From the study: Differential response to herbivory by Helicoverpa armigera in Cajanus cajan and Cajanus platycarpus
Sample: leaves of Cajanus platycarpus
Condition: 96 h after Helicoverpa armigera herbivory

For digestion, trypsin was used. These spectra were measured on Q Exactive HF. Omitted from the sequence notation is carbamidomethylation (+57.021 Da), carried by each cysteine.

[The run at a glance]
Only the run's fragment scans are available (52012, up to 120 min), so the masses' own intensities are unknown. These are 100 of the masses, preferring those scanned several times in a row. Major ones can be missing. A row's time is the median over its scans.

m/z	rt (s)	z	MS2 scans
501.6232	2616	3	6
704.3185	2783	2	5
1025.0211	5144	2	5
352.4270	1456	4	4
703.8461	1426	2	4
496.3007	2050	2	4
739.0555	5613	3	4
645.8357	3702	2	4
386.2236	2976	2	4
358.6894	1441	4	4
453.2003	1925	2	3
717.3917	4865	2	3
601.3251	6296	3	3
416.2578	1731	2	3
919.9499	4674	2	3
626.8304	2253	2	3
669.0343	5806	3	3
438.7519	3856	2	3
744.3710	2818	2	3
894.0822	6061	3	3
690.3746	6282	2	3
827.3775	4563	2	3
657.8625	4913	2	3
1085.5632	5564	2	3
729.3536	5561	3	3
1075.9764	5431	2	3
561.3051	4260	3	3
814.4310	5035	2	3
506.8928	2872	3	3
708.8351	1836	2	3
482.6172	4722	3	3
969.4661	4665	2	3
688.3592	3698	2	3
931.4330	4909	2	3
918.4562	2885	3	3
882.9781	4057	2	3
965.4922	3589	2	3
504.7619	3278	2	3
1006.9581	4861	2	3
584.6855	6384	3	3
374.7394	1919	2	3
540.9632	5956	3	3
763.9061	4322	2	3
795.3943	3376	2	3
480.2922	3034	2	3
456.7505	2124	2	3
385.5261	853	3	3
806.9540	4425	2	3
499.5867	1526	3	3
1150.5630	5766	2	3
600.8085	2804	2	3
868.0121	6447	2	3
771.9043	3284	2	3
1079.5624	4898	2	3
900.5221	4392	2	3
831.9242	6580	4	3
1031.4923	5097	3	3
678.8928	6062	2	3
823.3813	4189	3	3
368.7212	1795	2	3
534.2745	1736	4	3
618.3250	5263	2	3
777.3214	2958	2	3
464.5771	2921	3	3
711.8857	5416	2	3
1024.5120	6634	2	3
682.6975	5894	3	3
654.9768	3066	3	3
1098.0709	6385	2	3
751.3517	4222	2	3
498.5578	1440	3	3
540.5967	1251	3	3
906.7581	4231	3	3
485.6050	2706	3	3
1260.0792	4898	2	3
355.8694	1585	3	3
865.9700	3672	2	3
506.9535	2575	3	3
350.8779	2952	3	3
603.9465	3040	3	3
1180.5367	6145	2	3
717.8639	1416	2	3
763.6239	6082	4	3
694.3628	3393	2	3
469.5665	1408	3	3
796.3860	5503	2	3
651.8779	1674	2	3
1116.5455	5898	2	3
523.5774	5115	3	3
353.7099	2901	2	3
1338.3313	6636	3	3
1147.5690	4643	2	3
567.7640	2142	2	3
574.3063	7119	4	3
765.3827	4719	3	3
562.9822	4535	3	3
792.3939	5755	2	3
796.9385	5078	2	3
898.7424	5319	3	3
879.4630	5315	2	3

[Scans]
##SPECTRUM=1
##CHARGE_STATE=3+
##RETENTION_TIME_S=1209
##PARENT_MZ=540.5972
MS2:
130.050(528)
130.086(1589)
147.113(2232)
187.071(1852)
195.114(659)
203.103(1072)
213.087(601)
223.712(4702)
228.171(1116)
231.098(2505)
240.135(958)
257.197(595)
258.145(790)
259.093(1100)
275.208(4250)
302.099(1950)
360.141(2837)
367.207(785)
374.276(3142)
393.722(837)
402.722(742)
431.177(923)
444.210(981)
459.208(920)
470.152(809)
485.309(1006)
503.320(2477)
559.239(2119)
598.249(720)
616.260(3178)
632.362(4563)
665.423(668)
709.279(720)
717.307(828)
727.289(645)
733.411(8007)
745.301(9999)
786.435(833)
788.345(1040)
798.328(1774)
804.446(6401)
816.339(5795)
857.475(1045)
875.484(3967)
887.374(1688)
Peak assignments: 147.113 y1; 275.208 y2; 374.276 y3; 503.320 y4; 632.362 y5; 733.411 y6; 367.207 y6++; 804.446 y7; 875.484 y8; 258.145 b2; 444.210 b4; 559.239 b5; 616.260 b6; 745.301 b7; 816.339 b8; 887.374 b9; 130.086 y1-NH3; 257.197 y2-H2O; 485.309 y4-H2O; 786.435 y7-H2O; 393.722 y7-H2O++; 857.475 y8-H2O; 240.135 b2-H2O; 598.249 b6-H2O; 727.289 b7-H2O; 798.328 b8-H2O; 717.307 a7; 788.345 a8; 187.071 internal-EG; 203.103 internal-TE-CO; 213.087 internal-TE-H2O; 228.171 internal-VK; 231.098 internal-TE; 259.093 internal-EE; 302.099 internal-GED; 360.141 internal-TEE; 431.177 internal-ATEE; 459.208 internal-TEEV
Hits: {"KEGEDGEAATEEVKK": "99%"}

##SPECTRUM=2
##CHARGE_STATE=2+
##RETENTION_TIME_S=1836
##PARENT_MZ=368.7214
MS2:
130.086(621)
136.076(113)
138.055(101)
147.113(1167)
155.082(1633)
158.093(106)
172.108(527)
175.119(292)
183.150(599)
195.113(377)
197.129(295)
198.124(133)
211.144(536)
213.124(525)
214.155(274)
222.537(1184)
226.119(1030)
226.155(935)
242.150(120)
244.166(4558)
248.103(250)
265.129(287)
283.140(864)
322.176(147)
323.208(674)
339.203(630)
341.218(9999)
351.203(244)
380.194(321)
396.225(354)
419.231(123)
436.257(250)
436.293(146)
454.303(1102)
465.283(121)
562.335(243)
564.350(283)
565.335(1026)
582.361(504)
Peak assignments: 147.113 y1; 244.166 y2; 341.218 y3; 454.303 y4; 582.361 y5; 155.082 b2; 283.140 b3; 396.225 b4; 130.086 y1-NH3; 226.155 y2-H2O; 323.208 y3-H2O; 436.293 y4-H2O; 565.335 y5-NH3; 265.129 b3-H2O; 183.150 internal-LP-CO; 195.113 internal-PP; 198.124 internal-PQ-CO; 211.144 internal-LP; 214.155 internal-QL-CO; 226.119 internal-PQ; 242.150 internal-QL; 339.203 internal-PQL; 436.257 internal-PQLP
Hits: {"GPQLPPK": "99%"}

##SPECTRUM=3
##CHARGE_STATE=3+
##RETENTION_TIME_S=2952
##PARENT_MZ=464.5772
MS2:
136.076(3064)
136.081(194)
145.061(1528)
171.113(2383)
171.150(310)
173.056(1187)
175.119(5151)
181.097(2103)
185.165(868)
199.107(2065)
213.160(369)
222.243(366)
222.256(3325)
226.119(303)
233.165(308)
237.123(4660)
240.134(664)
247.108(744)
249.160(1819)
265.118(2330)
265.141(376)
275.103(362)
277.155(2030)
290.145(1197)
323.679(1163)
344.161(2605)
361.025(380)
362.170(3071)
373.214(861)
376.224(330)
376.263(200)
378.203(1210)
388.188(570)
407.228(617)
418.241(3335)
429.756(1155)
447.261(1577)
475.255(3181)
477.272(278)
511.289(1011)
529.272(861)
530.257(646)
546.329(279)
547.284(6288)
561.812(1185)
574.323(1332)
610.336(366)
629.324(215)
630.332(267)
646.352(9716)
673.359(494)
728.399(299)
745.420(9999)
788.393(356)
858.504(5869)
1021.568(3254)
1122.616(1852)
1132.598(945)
Peak assignments: 175.119 y1; 290.145 y2; 418.241 y3; 547.284 y4; 646.352 y5; 323.679 y5++; 745.420 y6; 373.214 y6++; 858.504 y7; 429.756 y7++; 1021.568 y8; 511.289 y8++; 1122.616 y9; 561.812 y9++; 610.336 y10++; 407.228 y10+++; 173.056 b2; 529.272 y4-H2O; 530.257 y4-NH3; 265.141 y4-H2O++; 629.324 y5-NH3; 728.399 y6-NH3; 145.061 a2; 171.113 internal-PT-CO; 181.097 internal-PT-H2O; 185.165 internal-LV-CO; 199.107 internal-PT; 213.160 internal-LV; 237.123 internal-TY-CO; 247.108 internal-TY-H2O; 249.160 internal-YL-CO; 265.118 internal-TY; 277.155 internal-YL; 344.161 internal-PTY-H2O; 362.170 internal-PTY; 376.224 internal-YLV; 378.203 internal-TYL; 475.255 internal-PTYL; 477.272 internal-TYLV; 574.323 internal-PTYLV; 136.076 Y immonium
Hits: {"GDPTYLVVEKDR": "99%"}

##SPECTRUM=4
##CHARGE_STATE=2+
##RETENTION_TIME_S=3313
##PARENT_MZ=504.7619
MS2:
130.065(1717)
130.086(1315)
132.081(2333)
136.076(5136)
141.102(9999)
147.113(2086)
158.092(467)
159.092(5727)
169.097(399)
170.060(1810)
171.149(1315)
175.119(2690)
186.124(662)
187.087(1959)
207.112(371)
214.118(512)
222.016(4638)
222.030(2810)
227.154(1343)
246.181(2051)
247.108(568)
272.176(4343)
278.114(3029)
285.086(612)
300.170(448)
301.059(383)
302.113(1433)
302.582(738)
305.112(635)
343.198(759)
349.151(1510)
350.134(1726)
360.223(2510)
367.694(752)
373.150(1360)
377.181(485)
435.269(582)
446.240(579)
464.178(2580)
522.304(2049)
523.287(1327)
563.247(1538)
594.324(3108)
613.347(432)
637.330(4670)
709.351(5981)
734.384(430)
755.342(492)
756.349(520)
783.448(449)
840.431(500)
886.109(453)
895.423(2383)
Peak assignments: 147.113 y1; 246.181 y2; 360.223 y3; 523.287 y4; 594.324 y5; 709.351 y6; 895.423 y7; 300.170 b2; 130.086 y1-NH3; 343.198 y3-NH3; 272.176 a2; 349.151 internal-AYN; 350.134 internal-DAY; 373.150 internal-WDA; 377.181 internal-YNV; 464.178 internal-DAYN; 136.076 Y immonium; 159.092 W immonium
Hits: {"IWDAYNVK": "99%"}

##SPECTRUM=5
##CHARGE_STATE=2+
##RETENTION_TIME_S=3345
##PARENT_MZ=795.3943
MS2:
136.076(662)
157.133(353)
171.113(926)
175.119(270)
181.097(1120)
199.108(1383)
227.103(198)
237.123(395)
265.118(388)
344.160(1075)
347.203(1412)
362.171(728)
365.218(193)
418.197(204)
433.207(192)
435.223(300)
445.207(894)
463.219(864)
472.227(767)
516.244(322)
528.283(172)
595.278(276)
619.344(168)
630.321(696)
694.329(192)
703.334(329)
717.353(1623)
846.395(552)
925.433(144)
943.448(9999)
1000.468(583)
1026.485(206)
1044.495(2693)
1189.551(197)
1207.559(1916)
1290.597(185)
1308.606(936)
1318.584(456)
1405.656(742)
Peak assignments: 175.119 y1; 347.203 y3; 630.321 y6; 717.353 y7; 846.395 y8; 943.448 y9; 472.227 y9++; 1044.495 y10; 1207.559 y11; 1308.606 y12; 1405.656 y13; 703.334 y13++; 445.207 y4-NH3; 516.244 y5-NH3; 925.433 y9-H2O; 463.219 y9-H2O++; 1026.485 y10-H2O; 1189.551 y11-H2O; 595.278 y11-H2O++; 1290.597 y12-H2O; 694.329 y13-H2O++; 365.218 b4-H2O; 528.283 b5-H2O; 157.133 a2; 171.113 internal-PT-CO; 181.097 internal-PT-H2O; 199.108 internal-PT; 227.103 internal-PE; 237.123 internal-TY-CO; 265.118 internal-TY; 344.160 internal-PTY-H2O; 362.171 internal-PTY; 136.076 Y immonium
Hits: {"ALPTYTPESPADATR": "99%"}

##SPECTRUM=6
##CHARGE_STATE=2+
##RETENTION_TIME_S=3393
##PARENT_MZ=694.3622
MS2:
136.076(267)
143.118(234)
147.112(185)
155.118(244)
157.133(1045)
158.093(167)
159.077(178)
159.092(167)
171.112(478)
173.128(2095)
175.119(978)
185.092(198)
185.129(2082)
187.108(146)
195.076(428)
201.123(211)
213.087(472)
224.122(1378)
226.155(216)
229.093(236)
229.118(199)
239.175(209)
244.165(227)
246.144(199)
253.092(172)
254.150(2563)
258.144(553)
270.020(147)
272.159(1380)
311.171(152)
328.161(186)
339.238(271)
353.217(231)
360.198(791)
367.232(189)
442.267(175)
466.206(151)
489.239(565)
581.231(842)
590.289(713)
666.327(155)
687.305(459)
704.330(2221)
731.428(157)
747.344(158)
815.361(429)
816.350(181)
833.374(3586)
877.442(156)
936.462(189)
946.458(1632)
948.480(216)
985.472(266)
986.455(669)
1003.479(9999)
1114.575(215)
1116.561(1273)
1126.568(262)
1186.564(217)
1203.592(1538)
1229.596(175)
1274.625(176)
Peak assignments: 175.119 y1; 360.198 y3; 489.239 y4; 590.289 y5; 704.330 y6; 833.374 y7; 946.458 y8; 1003.479 y9; 1116.561 y10; 1203.592 y11; 1274.625 y12; 185.129 b2; 272.159 b3; 442.267 b5; 158.093 y1-NH3; 687.305 y6-NH3; 815.361 y7-H2O; 816.350 y7-NH3; 985.472 y9-H2O; 986.455 y9-NH3; 1186.564 y11-NH3; 254.150 b3-H2O; 367.232 b4-H2O; 157.133 a2; 244.165 a3; 143.118 internal-IG-CO; 159.077 internal-AS; 171.112 internal-IG; 173.128 internal-SI-CO; 201.123 internal-SI; 258.144 internal-SIG
Hits: {"LASIGLENTEANR": "99%"}

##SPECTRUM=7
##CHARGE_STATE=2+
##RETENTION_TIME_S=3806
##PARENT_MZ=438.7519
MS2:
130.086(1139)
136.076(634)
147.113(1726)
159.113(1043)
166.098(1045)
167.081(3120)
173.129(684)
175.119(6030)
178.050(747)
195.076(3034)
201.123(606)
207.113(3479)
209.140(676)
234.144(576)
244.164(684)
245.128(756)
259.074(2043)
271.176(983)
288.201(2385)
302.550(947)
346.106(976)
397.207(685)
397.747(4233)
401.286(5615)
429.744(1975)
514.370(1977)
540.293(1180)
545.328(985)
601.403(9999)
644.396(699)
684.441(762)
Peak assignments: 175.119 y1; 288.201 y2; 401.286 y3; 514.370 y4; 601.403 y5; 271.176 y2-NH3; 684.441 y6-CH4SO; 259.074 b2-NH3; 346.106 b3-NH3; 429.744 parent-H2O++; 173.129 internal-SL-CO; 201.123 internal-SL
Hits: {"QM(ox)SLLLR": "99%"}

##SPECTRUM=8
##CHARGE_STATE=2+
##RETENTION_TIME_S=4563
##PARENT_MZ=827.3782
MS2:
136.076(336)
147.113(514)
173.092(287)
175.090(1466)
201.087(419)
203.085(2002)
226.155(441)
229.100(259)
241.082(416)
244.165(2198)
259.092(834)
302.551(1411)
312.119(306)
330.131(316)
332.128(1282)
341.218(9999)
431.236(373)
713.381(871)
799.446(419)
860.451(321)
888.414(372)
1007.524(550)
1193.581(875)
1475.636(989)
Peak assignments: 147.113 y1; 244.165 y2; 341.218 y3; 713.381 y7; 860.451 y8; 1007.524 y9; 1193.581 y11; 203.085 b2; 332.128 b3; 226.155 y2-H2O; 175.090 a2; 173.092 internal-AE-CO; 201.087 internal-AE; 241.082 internal-EE-H2O; 259.092 internal-EE; 312.119 internal-AEE-H2O; 330.131 internal-AEE
Hits: {"MAEEADFFGDTVPPK": "99%"}

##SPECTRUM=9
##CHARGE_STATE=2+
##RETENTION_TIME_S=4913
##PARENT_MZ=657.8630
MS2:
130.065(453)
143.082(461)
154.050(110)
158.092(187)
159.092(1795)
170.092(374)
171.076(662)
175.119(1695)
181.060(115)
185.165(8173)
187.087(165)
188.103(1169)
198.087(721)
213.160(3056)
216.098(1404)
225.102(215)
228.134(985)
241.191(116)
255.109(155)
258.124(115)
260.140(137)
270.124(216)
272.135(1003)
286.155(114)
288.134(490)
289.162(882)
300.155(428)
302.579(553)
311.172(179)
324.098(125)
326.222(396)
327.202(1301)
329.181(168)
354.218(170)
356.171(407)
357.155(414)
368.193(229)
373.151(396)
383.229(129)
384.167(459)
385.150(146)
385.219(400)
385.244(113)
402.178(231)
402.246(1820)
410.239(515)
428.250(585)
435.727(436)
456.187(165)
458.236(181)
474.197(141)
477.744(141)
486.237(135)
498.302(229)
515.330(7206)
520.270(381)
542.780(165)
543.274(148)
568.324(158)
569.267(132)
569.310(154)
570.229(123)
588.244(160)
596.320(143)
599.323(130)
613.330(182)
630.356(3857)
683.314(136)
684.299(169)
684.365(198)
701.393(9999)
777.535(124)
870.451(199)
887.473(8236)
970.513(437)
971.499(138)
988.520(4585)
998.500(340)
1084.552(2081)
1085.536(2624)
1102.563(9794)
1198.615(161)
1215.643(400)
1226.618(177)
Peak assignments: 175.119 y1; 289.162 y2; 402.246 y3; 515.330 y4; 630.356 y5; 701.393 y6; 887.473 y7; 988.520 y8; 1102.563 y9; 1215.643 y10; 213.160 b2; 327.202 b3; 428.250 b4; 158.092 y1-NH3; 272.135 y2-NH3; 385.219 y3-NH3; 498.302 y4-NH3; 613.330 y5-NH3; 684.365 y6-NH3; 870.451 y7-NH3; 435.727 y7-NH3++; 970.513 y8-H2O; 971.499 y8-NH3; 1084.552 y9-H2O; 1085.536 y9-NH3; 542.780 y9-H2O++; 543.274 y9-NH3++; 1198.615 y10-NH3; 599.323 y10-H2O++; 410.239 b4-H2O; 596.320 b5-H2O; 185.165 a2; 188.103 internal-NT-CO; 198.087 internal-NT-H2O; 216.098 internal-NT; 228.134 internal-IN; 258.124 internal-WA; 260.140 internal-TW-CO; 270.124 internal-TW-H2O; 288.134 internal-TW; 300.155 internal-ADI; 311.172 internal-INT-H2O; 329.181 internal-INT; 373.151 internal-WAD; 384.167 internal-NTW-H2O; 402.178 internal-NTW; 474.197 internal-TWAD; 486.237 internal-WADI; 159.092 W immonium
Hits: {"VINTWADIINR": "99%"}

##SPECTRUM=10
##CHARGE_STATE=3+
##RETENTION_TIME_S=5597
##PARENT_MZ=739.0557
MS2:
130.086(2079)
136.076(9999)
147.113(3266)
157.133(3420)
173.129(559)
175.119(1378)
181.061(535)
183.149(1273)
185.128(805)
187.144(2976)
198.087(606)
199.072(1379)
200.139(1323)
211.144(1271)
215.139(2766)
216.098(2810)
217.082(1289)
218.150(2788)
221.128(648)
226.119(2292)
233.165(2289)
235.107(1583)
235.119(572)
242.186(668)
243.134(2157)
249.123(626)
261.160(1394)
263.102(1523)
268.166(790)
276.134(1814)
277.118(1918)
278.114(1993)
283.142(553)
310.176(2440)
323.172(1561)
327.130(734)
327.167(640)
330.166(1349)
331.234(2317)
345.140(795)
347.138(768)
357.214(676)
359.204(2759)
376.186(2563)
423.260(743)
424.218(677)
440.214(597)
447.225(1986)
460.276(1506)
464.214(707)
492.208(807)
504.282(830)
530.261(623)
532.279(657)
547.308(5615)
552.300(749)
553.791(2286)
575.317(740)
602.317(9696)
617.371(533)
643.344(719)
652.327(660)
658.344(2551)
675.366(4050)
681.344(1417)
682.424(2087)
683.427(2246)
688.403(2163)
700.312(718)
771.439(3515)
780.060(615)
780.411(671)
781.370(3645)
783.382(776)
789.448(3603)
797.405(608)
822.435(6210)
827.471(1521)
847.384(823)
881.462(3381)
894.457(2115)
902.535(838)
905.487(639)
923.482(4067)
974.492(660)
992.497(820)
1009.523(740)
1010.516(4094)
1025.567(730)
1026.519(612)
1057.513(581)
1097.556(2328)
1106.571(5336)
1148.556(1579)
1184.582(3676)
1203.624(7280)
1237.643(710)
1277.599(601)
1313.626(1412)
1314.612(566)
Peak assignments: 147.113 y1; 218.150 y2; 331.234 y3; 460.276 y4; 547.308 y5; 675.366 y6; 822.435 y7; 923.482 y8; 1010.516 y9; 1097.556 y10; 1184.582 y11; 1313.626 y12; 242.186 b2; 357.214 b3; 504.282 b4; 617.371 b5; 688.403 b6; 789.448 b7; 902.535 b8; 130.086 y1-NH3; 200.139 y2-H2O; 658.344 y6-NH3; 992.497 y9-H2O; 771.439 b7-H2O; 1026.519 b19-NH3++; 327.130 internal-QSE-H2O; 330.166 internal-IES; 345.140 internal-QSE; 376.186 internal-DFL; 447.225 internal-DFLA; 464.214 internal-STFQ; 492.208 internal-FQSE
Hits: {"LKDFLATIESSSTFQSEIAK": "99%"}
Looks chimeric with: GGYFEMTNIPPQTVEEIYK (3+, m/z 739.36): 278.114 b3; 310.176 y2; 423.260 y3; 552.300 y4; 681.344 y5; 780.411 y6; 881.462 y7; 1009.523 y8; 1106.571 y9; 1203.624 y10

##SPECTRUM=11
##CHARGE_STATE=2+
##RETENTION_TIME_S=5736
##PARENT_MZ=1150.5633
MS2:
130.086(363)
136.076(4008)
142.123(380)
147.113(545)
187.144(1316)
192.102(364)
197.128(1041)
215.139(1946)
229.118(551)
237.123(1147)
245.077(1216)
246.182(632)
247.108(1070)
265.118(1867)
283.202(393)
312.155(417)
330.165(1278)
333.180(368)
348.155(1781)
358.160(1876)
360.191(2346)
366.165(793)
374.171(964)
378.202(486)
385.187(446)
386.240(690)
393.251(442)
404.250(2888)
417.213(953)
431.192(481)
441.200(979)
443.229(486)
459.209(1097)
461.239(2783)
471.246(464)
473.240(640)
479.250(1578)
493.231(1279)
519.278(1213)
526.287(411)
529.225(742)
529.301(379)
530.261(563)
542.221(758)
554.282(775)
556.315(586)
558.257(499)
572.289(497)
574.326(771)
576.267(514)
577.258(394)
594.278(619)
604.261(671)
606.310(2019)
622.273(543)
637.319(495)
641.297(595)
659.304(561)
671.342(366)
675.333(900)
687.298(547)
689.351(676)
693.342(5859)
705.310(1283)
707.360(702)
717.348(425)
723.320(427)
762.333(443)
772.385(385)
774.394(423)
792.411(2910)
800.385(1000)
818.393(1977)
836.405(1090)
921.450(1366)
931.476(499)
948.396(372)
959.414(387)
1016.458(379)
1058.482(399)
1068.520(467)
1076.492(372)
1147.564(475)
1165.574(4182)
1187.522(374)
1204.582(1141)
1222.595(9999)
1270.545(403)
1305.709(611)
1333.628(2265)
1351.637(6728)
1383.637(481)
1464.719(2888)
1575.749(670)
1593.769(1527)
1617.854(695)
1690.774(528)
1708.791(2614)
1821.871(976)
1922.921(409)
Peak assignments: 147.113 y1; 246.182 y2; 404.250 y4; 519.278 y5; 606.310 y6; 693.342 y7; 792.411 y8; 921.450 y9; 1068.520 y10; 1165.574 y11; 1222.595 y12; 1351.637 y13; 1464.719 y14; 1593.769 y15; 1708.791 y16; 1821.871 y17; 1922.921 y18; 215.139 b2; 378.202 b3; 479.250 b4; 707.360 b6; 836.405 b7; 130.086 y1-NH3; 386.240 y4-H2O; 675.333 y7-H2O; 774.394 y8-H2O; 1147.564 y11-H2O; 1204.582 y12-H2O; 1333.628 y13-H2O; 1575.749 y15-H2O; 1690.774 y16-H2O; 197.128 b2-H2O; 360.191 b3-H2O; 461.239 b4-H2O; 574.326 b5-H2O; 689.351 b6-H2O; 818.393 b7-H2O; 931.476 b8-H2O; 187.144 a2; 229.118 internal-LD; 237.123 internal-TY-CO; 245.077 internal-DE; 247.108 internal-TY-H2O; 265.118 internal-TY; 312.155 internal-TLD-H2O; 330.165 internal-TLD; 348.155 internal-TYT-H2O; 358.160 internal-LDE; 366.165 internal-TYT; 374.171 internal-PFE; 431.192 internal-EGPF; 459.209 internal-TLDE; 471.246 internal-LDEI; 473.240 internal-PFEV; 493.231 internal-YTLD; 136.076 Y immonium
Hits: {"LTYTLDEIEGPFEVSSDGTVK": "99%"}

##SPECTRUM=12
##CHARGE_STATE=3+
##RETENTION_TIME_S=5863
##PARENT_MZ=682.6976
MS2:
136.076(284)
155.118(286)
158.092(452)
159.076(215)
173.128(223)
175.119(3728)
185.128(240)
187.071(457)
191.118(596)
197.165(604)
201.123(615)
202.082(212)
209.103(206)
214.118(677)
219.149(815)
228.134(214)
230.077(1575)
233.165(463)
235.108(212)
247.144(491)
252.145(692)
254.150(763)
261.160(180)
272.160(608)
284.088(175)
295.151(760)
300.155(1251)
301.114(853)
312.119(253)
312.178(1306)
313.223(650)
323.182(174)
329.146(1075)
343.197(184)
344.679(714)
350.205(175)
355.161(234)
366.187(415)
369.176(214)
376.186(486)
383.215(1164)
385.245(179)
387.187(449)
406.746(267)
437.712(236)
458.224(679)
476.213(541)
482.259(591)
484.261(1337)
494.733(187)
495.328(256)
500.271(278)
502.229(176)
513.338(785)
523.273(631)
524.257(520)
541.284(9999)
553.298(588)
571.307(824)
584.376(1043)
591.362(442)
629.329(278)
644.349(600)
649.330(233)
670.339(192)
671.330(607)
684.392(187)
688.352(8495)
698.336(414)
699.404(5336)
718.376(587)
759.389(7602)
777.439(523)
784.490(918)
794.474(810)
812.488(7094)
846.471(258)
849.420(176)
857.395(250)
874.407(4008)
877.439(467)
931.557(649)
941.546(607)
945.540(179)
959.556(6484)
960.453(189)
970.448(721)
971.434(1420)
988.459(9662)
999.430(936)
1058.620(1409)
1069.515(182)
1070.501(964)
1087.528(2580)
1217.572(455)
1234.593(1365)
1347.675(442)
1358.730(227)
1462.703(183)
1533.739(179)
Peak assignments: 175.119 y1; 312.178 y2; 383.215 y3; 484.261 y4; 541.284 y5; 688.352 y6; 344.679 y6++; 759.389 y7; 437.712 y8++; 988.459 y9; 494.733 y9++; 1087.528 y10; 1234.593 y11; 1347.675 y12; 1462.703 y13; 1533.739 y14; 313.223 b3; 513.338 b5; 584.376 b6; 699.404 b7; 350.205 b7++; 812.488 b8; 406.746 b8++; 959.556 b9; 1058.620 b10; 644.349 b12++; 1358.730 b13; 158.092 y1-NH3; 295.151 y2-NH3; 366.187 y3-NH3; 523.273 y5-H2O; 524.257 y5-NH3; 670.339 y6-H2O; 671.330 y6-NH3; 857.395 y8-NH3; 970.448 y9-H2O; 971.434 y9-NH3; 1069.515 y10-H2O; 1070.501 y10-NH3; 1217.572 y11-NH3; 495.328 b5-H2O; 794.474 b8-H2O; 941.546 b9-H2O; 784.490 a8; 931.557 a9; 159.076 internal-AS; 173.128 internal-SL-CO; 185.128 internal-LA; 187.071 internal-AD; 201.123 internal-SL; 202.082 internal-ND-CO; 209.103 internal-AH; 214.118 internal-VN; 219.149 internal-FV-CO; 230.077 internal-ND; 233.165 internal-LF-CO; 247.144 internal-FV; 254.150 internal-LAS-H2O; 261.160 internal-LF; 272.160 internal-LAS; 300.155 internal-LAD; 301.114 internal-NDA; 329.146 internal-VND; 343.197 internal-ASLA; 376.186 internal-DLF; 385.245 internal-LASL; 387.187 internal-SLAD; 476.213 internal-FVND
Hits: {"KLASLADLFVNDAFGTAHR": "99%"}

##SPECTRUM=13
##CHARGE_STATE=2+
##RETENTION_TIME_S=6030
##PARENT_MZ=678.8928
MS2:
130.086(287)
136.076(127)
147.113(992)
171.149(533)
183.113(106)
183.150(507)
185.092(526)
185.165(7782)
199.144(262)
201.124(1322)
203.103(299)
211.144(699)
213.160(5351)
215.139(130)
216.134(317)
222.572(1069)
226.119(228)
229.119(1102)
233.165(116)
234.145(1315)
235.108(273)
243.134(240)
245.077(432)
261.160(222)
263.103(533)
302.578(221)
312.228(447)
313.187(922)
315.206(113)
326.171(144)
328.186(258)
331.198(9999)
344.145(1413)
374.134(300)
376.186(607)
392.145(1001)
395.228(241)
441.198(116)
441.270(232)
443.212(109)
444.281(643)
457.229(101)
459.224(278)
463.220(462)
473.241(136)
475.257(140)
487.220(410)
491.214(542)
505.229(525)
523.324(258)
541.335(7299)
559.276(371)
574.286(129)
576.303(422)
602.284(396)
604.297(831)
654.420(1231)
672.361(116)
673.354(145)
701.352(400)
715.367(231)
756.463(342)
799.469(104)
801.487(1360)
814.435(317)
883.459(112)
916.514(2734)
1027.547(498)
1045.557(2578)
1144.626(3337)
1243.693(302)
Peak assignments: 147.113 y1; 234.145 y2; 331.198 y3; 444.281 y4; 541.335 y5; 654.420 y6; 801.487 y7; 916.514 y8; 1045.557 y9; 1144.626 y10; 1243.693 y11; 213.160 b2; 312.228 b3; 441.270 b4; 130.086 y1-NH3; 216.134 y2-H2O; 313.187 y3-H2O; 523.324 y5-H2O; 1027.547 y9-H2O; 185.165 a2; 171.149 internal-VV-CO; 183.150 internal-LP-CO; 185.092 internal-PS; 199.144 internal-VV; 201.124 internal-VE-CO; 211.144 internal-LP; 229.119 internal-VE; 233.165 internal-FL-CO; 235.108 internal-DF-CO; 245.077 internal-ED; 261.160 internal-FL; 263.103 internal-DF; 328.186 internal-VVE; 344.145 internal-VED; 374.134 internal-EDF-H2O; 376.186 internal-DFL; 392.145 internal-EDF; 395.228 internal-PLPS; 443.212 internal-VVED; 473.241 internal-DFLP; 491.214 internal-VEDF; 505.229 internal-EDFL
Hits: {"LVVEDFLPLPSK": "99%"}

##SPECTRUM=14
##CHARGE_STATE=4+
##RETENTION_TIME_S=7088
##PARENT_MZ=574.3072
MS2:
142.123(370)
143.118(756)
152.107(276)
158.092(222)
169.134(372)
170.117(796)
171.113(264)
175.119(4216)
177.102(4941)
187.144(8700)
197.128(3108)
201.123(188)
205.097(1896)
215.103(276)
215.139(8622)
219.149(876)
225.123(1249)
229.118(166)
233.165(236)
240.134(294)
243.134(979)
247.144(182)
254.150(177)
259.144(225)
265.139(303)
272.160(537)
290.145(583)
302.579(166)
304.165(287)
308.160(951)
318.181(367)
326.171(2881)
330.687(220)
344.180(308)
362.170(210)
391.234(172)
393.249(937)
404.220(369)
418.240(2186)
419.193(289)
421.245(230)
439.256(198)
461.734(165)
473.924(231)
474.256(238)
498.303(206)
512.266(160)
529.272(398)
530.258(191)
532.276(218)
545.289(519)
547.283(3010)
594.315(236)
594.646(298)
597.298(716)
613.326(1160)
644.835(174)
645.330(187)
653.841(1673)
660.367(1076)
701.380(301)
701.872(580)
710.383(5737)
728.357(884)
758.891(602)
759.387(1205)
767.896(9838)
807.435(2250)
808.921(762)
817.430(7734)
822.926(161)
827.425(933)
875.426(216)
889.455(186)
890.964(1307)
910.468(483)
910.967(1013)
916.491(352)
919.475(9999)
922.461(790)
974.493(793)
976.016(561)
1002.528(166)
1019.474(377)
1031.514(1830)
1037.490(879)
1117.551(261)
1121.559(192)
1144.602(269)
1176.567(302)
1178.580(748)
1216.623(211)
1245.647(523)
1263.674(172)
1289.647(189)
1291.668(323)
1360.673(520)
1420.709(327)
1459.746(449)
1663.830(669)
Peak assignments: 175.119 y1; 290.145 y2; 418.240 y3; 547.283 y4; 660.367 y5; 330.687 y5++; 807.435 y6; 404.220 y6++; 922.461 y7; 461.734 y7++; 308.160 y7+++; 1037.490 y8; 597.298 y9++; 653.841 y10++; 710.383 y11++; 473.924 y11+++; 767.896 y12++; 512.266 y12+++; 817.430 y13++; 545.289 y13+++; 890.964 y14++; 594.315 y14+++; 919.475 y15++; 976.016 y16++; 243.134 b2; 344.180 b3; 158.092 y1-NH3; 529.272 y4-H2O; 530.258 y4-NH3; 265.139 y4-H2O++; 1019.474 y8-H2O; 1176.567 y9-NH3; 1289.647 y10-NH3; 644.835 y10-H2O++; 645.330 y10-NH3++; 701.380 y11-H2O++; 701.872 y11-NH3++; 758.891 y12-H2O++; 759.387 y12-NH3++; 910.468 y15-H2O++; 910.967 y15-NH3++; 225.123 b2-H2O; 326.171 b3-H2O; 439.256 b4-H2O; 808.921 b14-H2O++; 215.139 a2; 143.118 internal-LG-CO; 171.113 internal-LG; 177.102 internal-GF-CO; 201.123 internal-DL-CO; 205.097 internal-GF; 215.103 internal-VD; 219.149 internal-FV-CO; 229.118 internal-DL; 247.144 internal-FV; 254.150 internal-TLG-H2O; 272.160 internal-TLG; 304.165 internal-GFV; 318.181 internal-LGF; 362.170 internal-FVD; 419.193 internal-GFVD; 498.303 internal-DLLR; 474.256 y11+++ iso1; 594.646 y14+++ iso1
Hits: {"EITLGFVDLLRDDFIEKDR": "99%"}

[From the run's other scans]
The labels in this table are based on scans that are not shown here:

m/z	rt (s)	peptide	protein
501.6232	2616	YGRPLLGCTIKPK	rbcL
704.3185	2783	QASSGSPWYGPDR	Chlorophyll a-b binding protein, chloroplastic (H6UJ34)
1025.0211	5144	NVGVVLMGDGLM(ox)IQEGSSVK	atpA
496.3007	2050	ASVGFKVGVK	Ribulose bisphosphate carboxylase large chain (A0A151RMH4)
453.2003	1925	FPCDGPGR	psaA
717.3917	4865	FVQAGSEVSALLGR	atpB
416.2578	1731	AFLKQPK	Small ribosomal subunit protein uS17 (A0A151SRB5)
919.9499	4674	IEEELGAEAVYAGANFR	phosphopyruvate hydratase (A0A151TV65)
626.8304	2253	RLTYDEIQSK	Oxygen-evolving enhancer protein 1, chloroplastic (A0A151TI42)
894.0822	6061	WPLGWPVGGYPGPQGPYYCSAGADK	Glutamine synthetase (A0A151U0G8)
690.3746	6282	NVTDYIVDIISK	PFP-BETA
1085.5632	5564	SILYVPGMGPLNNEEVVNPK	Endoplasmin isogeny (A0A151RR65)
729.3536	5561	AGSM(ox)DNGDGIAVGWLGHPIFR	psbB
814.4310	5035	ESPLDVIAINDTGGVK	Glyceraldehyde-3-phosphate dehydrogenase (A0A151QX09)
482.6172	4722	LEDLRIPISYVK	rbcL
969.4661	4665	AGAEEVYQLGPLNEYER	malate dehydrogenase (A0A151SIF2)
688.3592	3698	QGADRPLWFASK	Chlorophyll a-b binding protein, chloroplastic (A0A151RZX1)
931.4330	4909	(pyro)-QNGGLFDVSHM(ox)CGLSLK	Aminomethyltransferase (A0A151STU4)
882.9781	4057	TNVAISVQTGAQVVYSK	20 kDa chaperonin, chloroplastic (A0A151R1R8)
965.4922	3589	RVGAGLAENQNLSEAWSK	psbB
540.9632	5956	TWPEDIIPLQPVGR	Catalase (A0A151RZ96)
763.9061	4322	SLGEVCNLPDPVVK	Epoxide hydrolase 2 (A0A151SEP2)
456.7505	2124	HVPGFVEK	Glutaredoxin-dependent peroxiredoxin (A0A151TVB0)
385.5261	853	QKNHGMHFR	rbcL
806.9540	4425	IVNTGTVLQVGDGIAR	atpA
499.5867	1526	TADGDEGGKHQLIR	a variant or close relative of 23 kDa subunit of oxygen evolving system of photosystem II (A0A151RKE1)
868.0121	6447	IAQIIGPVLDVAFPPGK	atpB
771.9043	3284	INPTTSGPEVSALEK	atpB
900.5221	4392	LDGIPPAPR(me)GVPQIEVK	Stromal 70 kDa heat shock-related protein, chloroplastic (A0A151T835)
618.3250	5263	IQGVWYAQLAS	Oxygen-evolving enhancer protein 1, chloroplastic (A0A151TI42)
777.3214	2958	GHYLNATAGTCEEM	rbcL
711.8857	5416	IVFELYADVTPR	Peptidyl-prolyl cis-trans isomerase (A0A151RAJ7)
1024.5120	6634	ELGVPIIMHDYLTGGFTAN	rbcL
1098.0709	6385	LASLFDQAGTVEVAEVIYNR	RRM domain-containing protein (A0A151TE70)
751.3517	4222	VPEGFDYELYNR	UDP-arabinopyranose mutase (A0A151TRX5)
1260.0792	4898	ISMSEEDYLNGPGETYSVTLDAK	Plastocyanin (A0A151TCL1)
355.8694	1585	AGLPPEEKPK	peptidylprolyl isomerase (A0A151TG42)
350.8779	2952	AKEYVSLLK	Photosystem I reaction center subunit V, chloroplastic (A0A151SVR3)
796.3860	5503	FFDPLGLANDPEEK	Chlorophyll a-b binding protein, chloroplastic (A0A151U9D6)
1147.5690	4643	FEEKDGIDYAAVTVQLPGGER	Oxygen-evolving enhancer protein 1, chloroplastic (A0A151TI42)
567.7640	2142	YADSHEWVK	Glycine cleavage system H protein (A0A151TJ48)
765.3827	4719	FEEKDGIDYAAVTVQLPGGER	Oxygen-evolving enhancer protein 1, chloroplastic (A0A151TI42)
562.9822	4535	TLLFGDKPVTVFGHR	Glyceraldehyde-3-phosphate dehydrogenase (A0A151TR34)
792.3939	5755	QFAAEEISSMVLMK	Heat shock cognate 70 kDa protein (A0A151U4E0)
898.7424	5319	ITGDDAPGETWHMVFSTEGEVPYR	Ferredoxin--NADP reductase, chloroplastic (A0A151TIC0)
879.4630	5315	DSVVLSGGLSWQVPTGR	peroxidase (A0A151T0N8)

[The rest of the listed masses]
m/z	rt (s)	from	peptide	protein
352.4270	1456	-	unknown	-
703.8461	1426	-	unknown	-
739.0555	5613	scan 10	LKDFLATIESSSTFQSEIAK	Serine hydroxymethyltransferase (A0A151RHY4)
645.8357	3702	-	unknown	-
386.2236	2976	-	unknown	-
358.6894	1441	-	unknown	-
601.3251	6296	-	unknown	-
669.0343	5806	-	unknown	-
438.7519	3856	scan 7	QM(ox)SLLLR	atpA
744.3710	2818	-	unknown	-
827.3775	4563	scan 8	MAEEADFFGDTVPPK	Phosphotransferase (A0A151TKA3)
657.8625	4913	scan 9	VINTWADIINR	psbA
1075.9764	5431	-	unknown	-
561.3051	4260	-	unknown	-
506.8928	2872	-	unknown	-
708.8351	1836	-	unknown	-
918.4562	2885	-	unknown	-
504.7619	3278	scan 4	IWDAYNVK	T-complex protein 1 subunit gamma (A0A151RIB7)
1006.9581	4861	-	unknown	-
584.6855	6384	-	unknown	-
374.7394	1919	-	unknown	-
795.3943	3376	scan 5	ALPTYTPESPADATR	transketolase (A0A151RWZ7)
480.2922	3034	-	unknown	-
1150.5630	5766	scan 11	LTYTLDEIEGPFEVSSDGTVK	a variant or close relative of Oxygen-evolving enhancer protein 1, chloroplastic (A0A151TI42)
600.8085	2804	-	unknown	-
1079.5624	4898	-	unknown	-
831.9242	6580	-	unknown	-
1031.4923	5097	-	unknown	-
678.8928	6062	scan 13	LVVEDFLPLPSK	UTP--glucose-1-phosphate uridylyltransferase (A0A151S0L7)
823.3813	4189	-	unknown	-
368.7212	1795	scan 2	GPQLPPK	Photosystem I reaction center subunit VI (A0A151QT94)
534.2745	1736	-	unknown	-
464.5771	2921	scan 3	GDPTYLVVEKDR	plastoquinol--plastocyanin reductase (A0A151SVC1)
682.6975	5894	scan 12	KLASLADLFVNDAFGTAHR	Phosphoglycerate kinase (A0A151QRT5)
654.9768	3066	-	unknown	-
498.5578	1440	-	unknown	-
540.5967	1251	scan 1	KEGEDGEAATEEVKK	40S ribosomal protein S8 (A0A151R5N3)
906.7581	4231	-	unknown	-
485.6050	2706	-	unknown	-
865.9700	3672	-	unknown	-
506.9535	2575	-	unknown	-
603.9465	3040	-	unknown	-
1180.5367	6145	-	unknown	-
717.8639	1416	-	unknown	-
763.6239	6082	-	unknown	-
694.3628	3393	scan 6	LASIGLENTEANR	Fructose-bisphosphate aldolase (A0A151TMM9)
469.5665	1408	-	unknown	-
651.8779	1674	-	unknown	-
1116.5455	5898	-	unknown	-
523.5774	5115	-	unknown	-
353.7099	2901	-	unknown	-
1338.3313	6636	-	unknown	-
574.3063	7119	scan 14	EITLGFVDLLRDDFIEKDR	a variant or close relative of rbcL
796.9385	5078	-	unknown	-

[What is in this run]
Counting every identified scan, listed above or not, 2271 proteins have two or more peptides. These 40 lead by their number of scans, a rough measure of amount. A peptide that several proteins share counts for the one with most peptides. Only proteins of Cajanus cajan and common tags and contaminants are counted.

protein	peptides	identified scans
Ribulose bisphosphate carboxylase large chain (rbcL, O63094)	116	980
ATP synthase subunit beta, chloroplastic (atpB, A0A1D8DBZ8)	50	192
transketolase (KK1_031309, A0A151RWZ7)	74	183
glutamate synthase (ferredoxin) (KK1_032080, A0A151RUY7)	78	171
Photosystem II CP47 reaction center protein (psbB, A0A1D8DAV3)	26	125
23 kDa subunit of oxygen evolving system of photosystem II (KK1_035549, A0A151RKE1)	32	117
Heat shock cognate 70 kDa protein (KK1_006766, A0A151U4E0)	71	115
Phosphoglycerate kinase (KK1_046179, A0A151QRT5)	40	114
Ribulose bisphosphate carboxylase/oxygenase activase, chloroplastic (KK1_029791, A0A151S137)	53	112
Glutamine synthetase (KK1_005408, A0A151U0G8)	28	112
Glyceraldehyde-3-phosphate dehydrogenase (KK1_044143, A0A151QX09)	33	109
Fructose-bisphosphate aldolase (KK1_021898, A0A151TMM9)	36	108
ATP synthase subunit alpha, chloroplastic (atpA, A0A151S9E8)	34	106
Oxygen-evolving enhancer protein 1, chloroplastic (KK1_012998, A0A151TI42)	33	106
Stromal 70 kDa heat shock-related protein, chloroplastic (KK1_017786, A0A151T835)	50	103
Aminomethyltransferase (KK1_004552, A0A151STU4)	32	100
Ribulose bisphosphate carboxylase small subunit, chloroplastic (RBCS, A0A151T097)	19	98
Photosystem II CP43 reaction center protein (psbC, A0A1D8DAU6)	28	94
Glycine cleavage system P protein (KK1_004834, A0A151TYW0)	40	87
(S)-2-hydroxy-acid oxidase (KK1_014425, A0A151SW34)	28	87
Elongation factor 2 (KK1_029179, A0A151S2W2)	47	86
Heat shock cognate protein 80 (KK1_028443, A0A151S4L4)	55	83
Phosphoribulokinase (KK1_000611, A0A151SI13)	34	83
Actin-101 family (KK1_017682, A0A151T7V4)	47	81
Catalase (KK1_030561, A0A151RZ96)	39	78
phosphoenolpyruvate carboxylase (KK1_014855, A0A151SX88)	54	77
Alanine aminotransferase 2 (KK1_012566, A0A151TGW4)	33	77
ATP-dependent Clp protease ATP-binding subunit clpA isogeny (KK1_040720, A0A151R688)	47	76
Cell division cycle protein 48 isogeny (KK1_026297, A0A151SAM1)	56	75
Clathrin heavy chain (KK1_005682, A0A151U1D4)	56	74
Chlorophyll a-b binding protein, chloroplastic (KK1_007296, A0A151U5Q3)	28	73
phosphopyruvate hydratase (KK1_010181, A0A151TV65)	29	69
Aconitate hydratase (KK1_034738, A0A151RMM1)	40	68
Serine hydroxymethyltransferase (KK1_036495, A0A151RHY4)	38	65
Ferredoxin--NADP reductase, chloroplastic (KK1_013115, A0A151TIC0)	26	65
Glyceraldehyde-3-phosphate dehydrogenase (KK1_008727, A0A151TR34)	26	64
Photosystem II protein D1 (psbA, A0A1D8DAP9)	14	64
Cytochrome f (petA, A0A1D8DAS4)	23	63
V-type proton ATPase catalytic subunit A (KK1_000036, A0A151SGF9)	41	62
photosystem I (KK1_042106, A0A151R2E0)	17	62